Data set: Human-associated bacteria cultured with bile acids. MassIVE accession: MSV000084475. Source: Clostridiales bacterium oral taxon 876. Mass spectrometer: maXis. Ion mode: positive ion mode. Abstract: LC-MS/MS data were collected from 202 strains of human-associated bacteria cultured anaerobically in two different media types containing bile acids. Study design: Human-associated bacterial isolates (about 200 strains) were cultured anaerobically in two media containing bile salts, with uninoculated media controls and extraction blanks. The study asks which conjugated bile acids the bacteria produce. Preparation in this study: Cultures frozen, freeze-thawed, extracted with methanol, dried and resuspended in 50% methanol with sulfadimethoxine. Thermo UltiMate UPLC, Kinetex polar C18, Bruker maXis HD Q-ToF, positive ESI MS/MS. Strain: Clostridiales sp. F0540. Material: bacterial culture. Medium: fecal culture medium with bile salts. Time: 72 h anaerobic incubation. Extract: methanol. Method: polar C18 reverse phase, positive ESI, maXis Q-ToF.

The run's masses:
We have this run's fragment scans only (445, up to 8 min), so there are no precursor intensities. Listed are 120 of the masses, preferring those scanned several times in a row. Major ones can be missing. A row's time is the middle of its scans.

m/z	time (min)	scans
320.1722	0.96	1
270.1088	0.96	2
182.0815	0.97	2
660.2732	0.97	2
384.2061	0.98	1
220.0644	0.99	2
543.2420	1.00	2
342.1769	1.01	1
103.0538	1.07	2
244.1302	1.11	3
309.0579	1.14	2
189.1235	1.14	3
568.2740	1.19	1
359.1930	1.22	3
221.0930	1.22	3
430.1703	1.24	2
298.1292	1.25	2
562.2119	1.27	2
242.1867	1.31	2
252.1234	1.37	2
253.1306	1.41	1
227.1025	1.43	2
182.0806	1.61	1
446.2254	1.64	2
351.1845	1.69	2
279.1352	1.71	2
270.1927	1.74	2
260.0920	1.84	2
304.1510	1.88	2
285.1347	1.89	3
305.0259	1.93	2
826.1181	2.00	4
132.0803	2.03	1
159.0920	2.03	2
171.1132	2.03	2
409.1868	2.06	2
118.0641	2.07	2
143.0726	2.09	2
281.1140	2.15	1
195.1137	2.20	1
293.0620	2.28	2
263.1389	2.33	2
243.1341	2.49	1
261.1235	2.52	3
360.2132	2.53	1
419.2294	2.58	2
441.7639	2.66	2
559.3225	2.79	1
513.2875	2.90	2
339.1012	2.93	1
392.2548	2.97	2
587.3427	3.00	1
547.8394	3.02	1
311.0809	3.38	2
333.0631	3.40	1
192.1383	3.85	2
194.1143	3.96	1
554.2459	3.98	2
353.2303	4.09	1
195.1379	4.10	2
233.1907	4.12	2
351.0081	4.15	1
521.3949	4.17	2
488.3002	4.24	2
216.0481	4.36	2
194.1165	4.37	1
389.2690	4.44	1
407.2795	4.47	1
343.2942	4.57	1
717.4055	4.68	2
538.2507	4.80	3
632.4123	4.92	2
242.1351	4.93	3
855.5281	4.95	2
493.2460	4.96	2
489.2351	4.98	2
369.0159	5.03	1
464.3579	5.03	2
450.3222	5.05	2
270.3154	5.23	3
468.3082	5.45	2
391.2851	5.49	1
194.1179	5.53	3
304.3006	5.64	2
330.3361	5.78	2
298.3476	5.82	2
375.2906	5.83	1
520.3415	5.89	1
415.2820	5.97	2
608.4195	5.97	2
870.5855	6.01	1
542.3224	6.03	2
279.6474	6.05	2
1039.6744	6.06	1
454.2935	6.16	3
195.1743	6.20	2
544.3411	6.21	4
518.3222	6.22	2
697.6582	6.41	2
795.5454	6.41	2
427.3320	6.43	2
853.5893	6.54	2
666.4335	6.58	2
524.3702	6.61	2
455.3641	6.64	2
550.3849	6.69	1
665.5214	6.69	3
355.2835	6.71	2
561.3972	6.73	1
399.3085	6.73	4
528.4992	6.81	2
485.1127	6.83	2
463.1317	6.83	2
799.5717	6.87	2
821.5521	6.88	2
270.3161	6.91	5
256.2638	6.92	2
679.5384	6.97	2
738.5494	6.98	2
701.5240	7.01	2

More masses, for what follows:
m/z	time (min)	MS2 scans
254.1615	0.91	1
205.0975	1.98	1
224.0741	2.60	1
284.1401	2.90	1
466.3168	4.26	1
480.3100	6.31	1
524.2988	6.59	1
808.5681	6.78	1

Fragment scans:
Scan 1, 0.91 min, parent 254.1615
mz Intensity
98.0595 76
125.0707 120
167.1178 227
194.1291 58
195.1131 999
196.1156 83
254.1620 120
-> Tentatively Verpacamide A, NC(N)=NCCCC1NC(=O)C2CCCN2C1=O or a related isomer (C11H19N5O2, [M+H]+). Likely class: Carboxylic acids and derivatives.
Fragment ions: m/z 254.1620 C11H20N5O2+ (precursor) | m/z 195.1131 C10H15N2O2+ (CH5N3 lost) | m/z 194.1291 C10H16N3O+ (CH4N2O lost) | m/z 167.1178 C9H15N2O+ (C2H5N3O lost) | m/z 125.0707 C6H9N2O+ | m/z 98.0595 C5H8NO+

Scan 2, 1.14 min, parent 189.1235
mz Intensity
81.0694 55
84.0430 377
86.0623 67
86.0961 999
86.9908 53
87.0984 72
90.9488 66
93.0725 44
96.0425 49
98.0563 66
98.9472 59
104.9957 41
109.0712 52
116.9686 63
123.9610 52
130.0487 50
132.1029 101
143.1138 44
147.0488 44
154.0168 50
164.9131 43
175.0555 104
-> C8H17N2O3+; most likely C8H16N2O3 as [M+H]+. No structure assigned. Likely class: Carboxylic acids and derivatives.
Possible structures for C8H16N2O3 [M+H]+ (probability): Gly-Leu, CC(C)CC(NC(=O)CN)C(=O)O 8% | Gly-Ile, CCC(C)C(NC(=O)CN)C(=O)O 4% | something else 88%
Fragment ions: m/z 130.0487 C5H8NO3+ (C3H9N lost) | m/z 86.0961 C5H12N+ | m/z 81.0694 C6H9+

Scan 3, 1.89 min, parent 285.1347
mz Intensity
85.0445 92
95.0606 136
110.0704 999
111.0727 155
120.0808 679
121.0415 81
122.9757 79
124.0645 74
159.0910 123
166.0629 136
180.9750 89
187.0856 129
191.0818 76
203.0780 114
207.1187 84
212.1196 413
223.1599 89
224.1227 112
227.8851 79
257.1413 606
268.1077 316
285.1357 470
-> C15H17N4O2+; most likely C15H16N4O2 as [M+H]+. No structure assigned.
Possible structures for C15H16N4O2 [M+H]+ (probability): CYCLO(-HIS-PHE), O=C1NC(Cc2cnc[nH]2)C(=O)NC1Cc1ccccc1 40% | something else 60%
Fragment ions: m/z 285.1357 C15H17N4O2+ (precursor) | m/z 268.1077 C15H14N3O2+ (NH3 lost) | m/z 191.0818 C10H11N2O2+ (C5H6N2 lost) | m/z 187.0856 C11H11N2O+ (C4H6N2O lost) | m/z 159.0910 C10H11N2+ | m/z 120.0808 C8H10N+ | m/z 110.0704 C5H8N3+ | m/z 95.0606 C5H7N2+

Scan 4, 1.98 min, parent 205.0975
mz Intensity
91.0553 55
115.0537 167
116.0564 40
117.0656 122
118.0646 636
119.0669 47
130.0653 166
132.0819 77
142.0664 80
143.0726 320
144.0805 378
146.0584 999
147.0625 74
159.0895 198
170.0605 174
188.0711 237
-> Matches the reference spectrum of Tryptophan. Formula C11H12N2O2, ion [M+H]+, structure NC(Cc1c[nH]c2ccccc12)C(=O)O. Compound class: Indoles and derivatives.
Fragment ions: m/z 170.0605 C11H8NO+ (H2O + NH3 lost) | m/z 144.0805 C10H10N+ (CH3NO2 lost) | m/z 143.0726 C10H9N+• | m/z 130.0653 C9H8N+ indolylmethyl (quinolinium) | m/z 118.0646 C8H8N+ from *c1c[nH]c2ccccc12 | m/z 117.0656 C4H9N2O2+ (C7H4 lost) | m/z 115.0537 C9H7+ (C2H6N2O2 lost)

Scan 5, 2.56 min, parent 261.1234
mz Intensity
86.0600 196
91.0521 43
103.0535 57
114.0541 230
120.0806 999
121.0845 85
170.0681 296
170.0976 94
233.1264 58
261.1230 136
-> C14H16N2O3, [M+H]+: cyclo(Phe-4-Hyp) or an isomer (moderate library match). O=C1NC(Cc2ccccc2)C(=O)N2CC(O)CC12. (Organic acids and derivatives > Carboxylic acids and derivatives).
Fragment ions: m/z 261.1230 C14H17N2O3+ (precursor) | m/z 170.0681 C7H10N2O3+• | m/z 120.0806 C8H10N+ | m/z 114.0541 C5H8NO2+ | m/z 103.0535 C8H7+

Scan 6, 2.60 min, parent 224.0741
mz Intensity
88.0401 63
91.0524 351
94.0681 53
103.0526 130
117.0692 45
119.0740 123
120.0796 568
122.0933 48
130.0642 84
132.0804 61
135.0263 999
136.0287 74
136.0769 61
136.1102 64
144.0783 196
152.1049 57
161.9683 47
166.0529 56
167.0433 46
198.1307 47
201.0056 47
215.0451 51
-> [M+H]+ of C11H13NO2S; best candidate, uncertain: 2-benzyl-1,3-thiazolidine-4-carboxylic acid, O=C(O)C1CSC(Cc2ccccc2)N1. Likely class: Carboxylic acids and derivatives. This scan alone may not settle the call.
Possible structures for C11H13NO2S [M+H]+ (probability): 2-benzyl-1,3-thiazolidine-4-carboxylic acid, O=C(O)C1CSC(Cc2ccccc2)N1 62% | 2-(4-methylphenyl)-1,3-thiazolidine-4-carboxylic acid, Cc1ccc(C2NC(C(=O)O)CS2)cc1 4% | something else 34%
Fragment ions: m/z 135.0263 C8H7S+ (C3H7NO2 lost) | m/z 132.0804 C9H10N+ (C2H4O2S lost) | m/z 130.0642 C9H8N+ (C2H6O2S lost) | m/z 120.0796 C8H10N+ | m/z 117.0692 C9H9+

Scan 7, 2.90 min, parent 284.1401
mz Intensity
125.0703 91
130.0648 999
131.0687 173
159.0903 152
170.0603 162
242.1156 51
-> Tentatively cyclo(L-Trp-L-Pro), O=C1NC(Cc2c[nH]c3ccccc23)C(=O)N2CCCC12 or a related isomer (C16H17N3O2, [M+H]+). This scan alone may not settle the call.
Fragment ions: m/z 170.0603 C11H8NO+ | m/z 159.0903 C10H11N2+ | m/z 130.0648 C9H8N+ | m/z 125.0703 C6H9N2O+

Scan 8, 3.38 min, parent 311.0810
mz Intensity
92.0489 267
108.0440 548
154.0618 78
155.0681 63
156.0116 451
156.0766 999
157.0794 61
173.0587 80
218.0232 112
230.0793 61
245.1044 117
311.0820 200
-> [M+H]+ of Sulfadimethoxine (C12H14N4O4S); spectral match. COc1cc(NS(=O)(=O)c2ccc(N)cc2)nc(OC)n1 Ambiguous: Sulfadoxine (COc1ncnc(NS(=O)(=O)c2ccc(N)cc2)c1OC) fits too.
Fragment ions: m/z 311.0820 C12H15N4O4S+ (precursor) | m/z 218.0232 C6H8N3O4S+ (C6H7N lost) | m/z 156.0766 C6H10N3O2+ | m/z 156.0116 C6H6NO2S+ | m/z 108.0440 C6H6NO+ | m/z 92.0489 C6H6N+

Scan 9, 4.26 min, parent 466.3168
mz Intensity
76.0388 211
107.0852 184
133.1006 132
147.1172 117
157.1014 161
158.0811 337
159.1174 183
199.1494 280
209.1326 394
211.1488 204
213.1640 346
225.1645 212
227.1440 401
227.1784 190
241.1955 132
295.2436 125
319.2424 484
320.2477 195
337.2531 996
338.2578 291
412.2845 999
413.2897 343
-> Neutral formula C26H43NO6 ([M+H]+); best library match glycocholic acid, SMILES C(CC(=O)NCC(=O)O)C(C)C1CCC2C3C(O)CC4CC(O)CCC4(C)C3CC(O)C12C. Stereochemistry is not determined. Compound class: Lipids and lipid-like molecules / Steroids and steroid derivatives.
Fragment ions: m/z 412.2845 C26H38NO3+ (3 H2O lost) | m/z 337.2531 C24H33O+ | m/z 319.2424 C24H31+ | m/z 227.1784 C17H23+ | m/z 213.1640 C16H21+ | m/z 209.1326 C16H17+ | m/z 159.1174 C12H15+ | m/z 158.0811 C7H12NO3+ from *C(C)CCC(=O)NCC(=O)O | m/z 157.1014 C12H13+ | m/z 147.1172 C11H15+ | m/z 133.1006 C10H13+ | m/z 107.0852 C8H11+

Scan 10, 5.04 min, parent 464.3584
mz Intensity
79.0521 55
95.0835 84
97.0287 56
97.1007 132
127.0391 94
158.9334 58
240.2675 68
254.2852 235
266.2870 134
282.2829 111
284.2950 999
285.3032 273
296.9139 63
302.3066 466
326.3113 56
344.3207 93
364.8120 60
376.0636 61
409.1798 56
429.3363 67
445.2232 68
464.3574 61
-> Probably HexSPB 18:0;O2, C24H49NO7, as [M+H]+.

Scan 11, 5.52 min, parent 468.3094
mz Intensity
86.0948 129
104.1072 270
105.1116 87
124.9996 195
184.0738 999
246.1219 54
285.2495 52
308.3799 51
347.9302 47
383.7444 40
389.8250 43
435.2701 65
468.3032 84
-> LPC 14:0, C22H46NO7P, [M+H]+; lysophosphatidylcholine by its class-specific fragments.
Fragment ions: m/z 468.3032 C22H47NO7P+ (precursor) | m/z 184.0738 C5H15NO4P+ | m/z 124.9996 C2H6O4P+ | m/z 104.1072 C5H14NO+

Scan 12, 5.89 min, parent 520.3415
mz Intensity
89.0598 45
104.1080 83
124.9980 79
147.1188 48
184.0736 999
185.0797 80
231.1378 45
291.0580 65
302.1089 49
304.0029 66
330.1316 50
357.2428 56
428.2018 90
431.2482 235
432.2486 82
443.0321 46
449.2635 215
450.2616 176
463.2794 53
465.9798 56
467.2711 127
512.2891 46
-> [M+H]+ of LPC 18:2, C26H50NO7P (rule-based lipid annotation).
Fragment ions: m/z 463.2794 C23H44O7P+ (C3H7N lost) | m/z 450.2616 C21H41NO7P+ (C5H10 lost) | m/z 449.2635 C22H42O7P+ (C4H9N lost) | m/z 357.2428 C23H33O3+ | m/z 231.1378 C15H19O2+ | m/z 184.0736 C5H15NO4P+

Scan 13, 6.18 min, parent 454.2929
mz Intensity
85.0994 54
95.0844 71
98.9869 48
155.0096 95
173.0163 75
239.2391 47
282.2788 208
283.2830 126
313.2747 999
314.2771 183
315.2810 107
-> [M+H]+ of LPE 16:0, C21H44NO7P (rule-based lipid annotation).
Fragment ions: m/z 282.2788 C18H36NO+ | m/z 155.0096 C3H8O5P+ | m/z 95.0844 C7H11+

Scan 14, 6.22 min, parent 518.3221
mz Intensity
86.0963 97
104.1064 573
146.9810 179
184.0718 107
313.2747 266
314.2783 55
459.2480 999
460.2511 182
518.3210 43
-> Lipid LPC 16:0 (C24H50NO7P, [M+Na]+), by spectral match. Compound class: lysophosphatidylcholine.
Fragment ions: m/z 518.3210 C24H50NNaO7P+ (precursor) | m/z 459.2480 C21H41NaO7P+ (C3H9N lost) | m/z 313.2747 C22H35N+• | m/z 146.9810 C2H5NaO4P+ | m/z 104.1064 C5H14NO+ | m/z 86.0963 C5H12N+

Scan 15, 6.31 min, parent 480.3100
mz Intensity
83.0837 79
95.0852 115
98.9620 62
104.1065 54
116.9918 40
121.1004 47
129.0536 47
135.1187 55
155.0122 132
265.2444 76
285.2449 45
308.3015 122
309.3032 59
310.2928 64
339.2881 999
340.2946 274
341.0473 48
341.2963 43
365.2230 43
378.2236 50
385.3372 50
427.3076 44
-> lysophosphatidylethanolamine; LPE 18:1; C23H46NO7P; [M+H]+.
Fragment ions: m/z 365.2230 C21H34O3P+ | m/z 339.2881 C21H39O3+ | m/z 129.0536 C6H9O3+ | m/z 121.1004 C9H13+ | m/z 95.0852 C7H11+

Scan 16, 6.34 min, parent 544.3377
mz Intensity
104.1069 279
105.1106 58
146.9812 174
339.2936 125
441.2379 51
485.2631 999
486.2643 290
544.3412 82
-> C26H52NNaO7P+; most likely C26H52NO7P as [M+Na]+. No structure assigned.
Fragment ions: m/z 544.3412 C26H52NNaO7P+ (precursor) | m/z 485.2631 C23H43NaO7P+ (C3H9N lost) | m/z 441.2379 C21H39NaO6P+ | m/z 146.9812 C2H5NaO4P+ | m/z 104.1069 C5H14NO+

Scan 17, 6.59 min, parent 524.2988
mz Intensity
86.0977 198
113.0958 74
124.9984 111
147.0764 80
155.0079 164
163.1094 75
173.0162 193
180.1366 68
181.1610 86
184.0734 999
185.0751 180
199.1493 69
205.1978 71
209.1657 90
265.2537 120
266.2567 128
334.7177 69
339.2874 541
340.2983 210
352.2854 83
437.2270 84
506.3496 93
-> Tentatively the lipid LPS 18:1 (C24H46NO9P, [M+H]+).
Fragment ions: m/z 437.2270 C20H38O8P+ (C4H9NO lost) | m/z 339.2874 C21H39O3+ | m/z 184.0734 C5H15NO4P+ | m/z 113.0958 C7H13O+

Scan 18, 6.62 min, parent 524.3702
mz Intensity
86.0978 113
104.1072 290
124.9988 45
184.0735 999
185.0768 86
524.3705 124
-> Level 3: LPC 18:0 | C26H54NO7P | [M+H]+.
Fragment ions: m/z 524.3705 C26H55NO7P+ (precursor) | m/z 184.0735 C5H15NO4P+ | m/z 124.9988 C2H6O4P+ | m/z 104.1072 C5H14NO+

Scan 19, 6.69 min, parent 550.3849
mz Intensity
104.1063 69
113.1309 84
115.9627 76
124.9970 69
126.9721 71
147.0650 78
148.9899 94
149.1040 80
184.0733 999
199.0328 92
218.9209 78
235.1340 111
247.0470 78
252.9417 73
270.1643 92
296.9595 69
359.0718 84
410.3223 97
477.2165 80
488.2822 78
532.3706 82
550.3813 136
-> Level 3: LPC 20:1 | C28H56NO7P | [M+H]+.
Fragment ions: m/z 550.3813 C28H57NO7P+ (precursor) | m/z 235.1340 C17H17N+• | m/z 184.0733 C5H15NO4P+ | m/z 147.0650 C6H11O4+ | m/z 104.1063 C5H14NO+

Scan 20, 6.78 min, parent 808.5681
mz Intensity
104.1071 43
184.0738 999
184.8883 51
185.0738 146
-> Tentatively CCCCCCCCCCCCCCCC(=O)OCC(COP(=O)([O-])OCC[N+](C)(C)C)OC(=O)CCCCCCCC1OOC(CCCCCCCC)O1 or a related isomer (C42H82NO11P, [M+H]+). Likely class: Glycerophospholipids.
Fragment ions: m/z 184.0738 C5H15NO4P+ | m/z 104.1071 C5H14NO+

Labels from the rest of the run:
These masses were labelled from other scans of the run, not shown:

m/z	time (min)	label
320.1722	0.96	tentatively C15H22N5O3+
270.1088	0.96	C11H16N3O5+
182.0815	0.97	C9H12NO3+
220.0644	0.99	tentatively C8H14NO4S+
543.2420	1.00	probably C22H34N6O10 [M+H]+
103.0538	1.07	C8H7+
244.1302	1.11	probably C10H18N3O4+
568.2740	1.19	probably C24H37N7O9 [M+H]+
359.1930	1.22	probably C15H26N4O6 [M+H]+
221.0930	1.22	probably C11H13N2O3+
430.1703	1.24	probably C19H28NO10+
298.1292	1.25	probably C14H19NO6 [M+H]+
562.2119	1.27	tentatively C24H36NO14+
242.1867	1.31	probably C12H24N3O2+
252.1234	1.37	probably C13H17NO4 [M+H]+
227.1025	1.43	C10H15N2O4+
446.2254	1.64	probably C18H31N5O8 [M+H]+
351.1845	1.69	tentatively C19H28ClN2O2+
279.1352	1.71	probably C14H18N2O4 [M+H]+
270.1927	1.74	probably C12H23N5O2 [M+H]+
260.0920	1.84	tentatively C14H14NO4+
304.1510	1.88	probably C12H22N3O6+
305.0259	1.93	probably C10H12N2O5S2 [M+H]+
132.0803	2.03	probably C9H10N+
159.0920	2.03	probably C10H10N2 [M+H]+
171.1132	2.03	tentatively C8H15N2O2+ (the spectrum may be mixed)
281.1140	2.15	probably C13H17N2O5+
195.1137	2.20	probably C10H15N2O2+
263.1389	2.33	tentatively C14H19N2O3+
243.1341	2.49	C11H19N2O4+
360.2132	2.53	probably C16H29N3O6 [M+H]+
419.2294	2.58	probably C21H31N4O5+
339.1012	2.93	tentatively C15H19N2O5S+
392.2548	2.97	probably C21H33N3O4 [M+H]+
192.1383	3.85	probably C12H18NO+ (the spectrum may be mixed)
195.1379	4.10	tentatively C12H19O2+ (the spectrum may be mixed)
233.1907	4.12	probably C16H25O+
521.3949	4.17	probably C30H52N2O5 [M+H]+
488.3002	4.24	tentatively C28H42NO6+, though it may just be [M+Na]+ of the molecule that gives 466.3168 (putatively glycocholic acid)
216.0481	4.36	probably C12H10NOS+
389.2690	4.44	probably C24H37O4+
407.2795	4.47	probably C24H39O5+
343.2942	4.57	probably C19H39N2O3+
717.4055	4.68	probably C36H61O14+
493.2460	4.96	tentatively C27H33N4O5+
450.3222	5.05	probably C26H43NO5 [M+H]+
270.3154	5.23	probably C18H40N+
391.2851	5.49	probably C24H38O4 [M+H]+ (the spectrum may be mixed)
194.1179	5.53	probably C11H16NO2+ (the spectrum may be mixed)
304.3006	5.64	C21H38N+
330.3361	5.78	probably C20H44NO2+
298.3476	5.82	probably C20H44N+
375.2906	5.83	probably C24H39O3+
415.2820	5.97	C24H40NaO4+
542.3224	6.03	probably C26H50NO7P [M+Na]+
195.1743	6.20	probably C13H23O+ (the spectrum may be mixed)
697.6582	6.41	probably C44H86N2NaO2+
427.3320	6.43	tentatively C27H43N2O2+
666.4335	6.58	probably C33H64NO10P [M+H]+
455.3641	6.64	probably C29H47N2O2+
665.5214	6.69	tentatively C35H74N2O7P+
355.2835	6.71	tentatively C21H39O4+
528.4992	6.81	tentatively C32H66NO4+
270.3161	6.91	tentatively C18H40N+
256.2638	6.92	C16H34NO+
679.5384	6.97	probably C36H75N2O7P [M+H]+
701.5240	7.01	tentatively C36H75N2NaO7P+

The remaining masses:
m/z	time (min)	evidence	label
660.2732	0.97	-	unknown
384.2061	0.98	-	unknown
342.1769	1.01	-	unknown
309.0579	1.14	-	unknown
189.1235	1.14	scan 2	probably C8H16N2O3 [M+H]+
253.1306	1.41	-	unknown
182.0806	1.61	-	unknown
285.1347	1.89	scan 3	probably C15H16N4O2 [M+H]+
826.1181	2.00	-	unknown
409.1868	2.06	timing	probably [2M+H]+ of the molecule that gives 205.0975 (putatively Tryptophan)
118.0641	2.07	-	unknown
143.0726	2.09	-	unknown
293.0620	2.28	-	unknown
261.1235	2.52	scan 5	tentatively cyclo(Phe-4-Hyp) or an isomer, C14H16N2O3 [M+H]+
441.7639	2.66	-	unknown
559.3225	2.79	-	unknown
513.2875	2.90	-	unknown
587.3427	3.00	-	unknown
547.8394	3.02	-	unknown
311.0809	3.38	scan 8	putatively Sulfadimethoxine or an isomer, C12H14N4O4S [M+H]+, often an added standard
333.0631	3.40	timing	probably [M+Na]+ of the molecule that gives 311.0809 (putatively Sulfadimethoxine or an isomer), often an added standard
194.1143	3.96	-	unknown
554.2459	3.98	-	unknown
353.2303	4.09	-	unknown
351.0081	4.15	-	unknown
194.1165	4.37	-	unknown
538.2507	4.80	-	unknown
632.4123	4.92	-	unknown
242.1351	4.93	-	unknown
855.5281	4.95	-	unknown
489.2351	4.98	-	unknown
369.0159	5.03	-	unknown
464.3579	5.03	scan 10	likely HexSPB 18:0;O2, C24H49NO7 [M+H]+
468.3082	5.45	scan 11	LPC 14:0, C22H46NO7P [M+H]+
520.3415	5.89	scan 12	LPC 18:2, C26H50NO7P [M+H]+
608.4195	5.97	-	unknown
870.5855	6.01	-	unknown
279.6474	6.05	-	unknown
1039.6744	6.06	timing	probably [2M+H]+ of the molecule that gives 542.3224 (C26H50NO7P)
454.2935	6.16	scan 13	LPE 16:0, C21H44NO7P [M+H]+
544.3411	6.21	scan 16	probably C26H52NO7P [M+Na]+
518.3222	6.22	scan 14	putatively LPC 16:0, C24H50NO7P [M+Na]+
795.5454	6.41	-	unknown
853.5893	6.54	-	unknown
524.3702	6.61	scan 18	LPC 18:0, C26H54NO7P [M+H]+
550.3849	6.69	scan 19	LPC 20:1, C28H56NO7P [M+H]+
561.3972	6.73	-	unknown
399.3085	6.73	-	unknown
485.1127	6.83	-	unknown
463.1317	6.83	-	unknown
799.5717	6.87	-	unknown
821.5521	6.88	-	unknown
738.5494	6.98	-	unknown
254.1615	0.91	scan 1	tentatively Verpacamide A or an isomer, C11H19N5O2 [M+H]+
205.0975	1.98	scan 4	putatively Tryptophan, C11H12N2O2 [M+H]+
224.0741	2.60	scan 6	tentatively 2-benzyl-1,3-thiazolidine-4-carboxylic acid, C11H13NO2S [M+H]+
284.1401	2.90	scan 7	tentatively cyclo(L-Trp-L-Pro) or an isomer, C16H17N3O2 [M+H]+
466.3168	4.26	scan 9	putatively glycocholic acid, C26H43NO6 [M+H]+
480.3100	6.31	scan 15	LPE 18:1, C23H46NO7P [M+H]+
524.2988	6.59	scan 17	tentatively LPS 18:1, C24H46NO9P [M+H]+
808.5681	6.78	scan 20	tentatively CCCCCCCCCCCCCCCC(=O)OCC(COP(=O)([O-])OCC[N+](C)(C)C)OC(=O)CCCCCCCC1OOC(CCCCCCCC)O1 or an isomer, C42H82NO11P [M+H]+

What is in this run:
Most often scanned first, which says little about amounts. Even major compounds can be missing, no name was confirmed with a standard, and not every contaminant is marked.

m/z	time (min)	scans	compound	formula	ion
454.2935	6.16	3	LPE 16:0	C21H44NO7P	[M+H]+
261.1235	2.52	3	tentatively cyclo(Phe-4-Hyp) or an isomer	C14H16N2O3	[M+H]+
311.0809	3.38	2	putatively Sulfadimethoxine or an isomer, often an added standard	C12H14N4O4S	[M+H]+
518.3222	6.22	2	putatively LPC 16:0	C24H50NO7P	[M+Na]+
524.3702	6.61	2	LPC 18:0	C26H54NO7P	[M+H]+
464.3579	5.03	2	likely HexSPB 18:0;O2	C24H49NO7	[M+H]+
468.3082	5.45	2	LPC 14:0	C22H46NO7P	[M+H]+
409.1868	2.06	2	putatively Tryptophan	C11H12N2O2	probably [2M+H]+
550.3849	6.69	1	LPC 20:1	C28H56NO7P	[M+H]+
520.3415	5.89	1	LPC 18:2	C26H50NO7P	[M+H]+
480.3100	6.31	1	LPE 18:1	C23H46NO7P	[M+H]+
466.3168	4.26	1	putatively glycocholic acid	C26H43NO6	[M+H]+
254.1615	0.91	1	tentatively Verpacamide A or an isomer	C11H19N5O2	[M+H]+
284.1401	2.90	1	tentatively cyclo(L-Trp-L-Pro) or an isomer	C16H17N3O2	[M+H]+
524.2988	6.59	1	tentatively LPS 18:1	C24H46NO9P	[M+H]+
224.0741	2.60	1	tentatively 2-benzyl-1,3-thiazolidine-4-carboxylic acid	C11H13NO2S	[M+H]+
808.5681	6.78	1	tentatively CCCCCCCCCCCCCCCC(=O)OCC(COP(=O)([O-])OCC[N+](C)(C)C)OC(=O)CCCCCCCC1OOC(CCCCCCCC)O1 or an isomer	C42H82NO11P	[M+H]+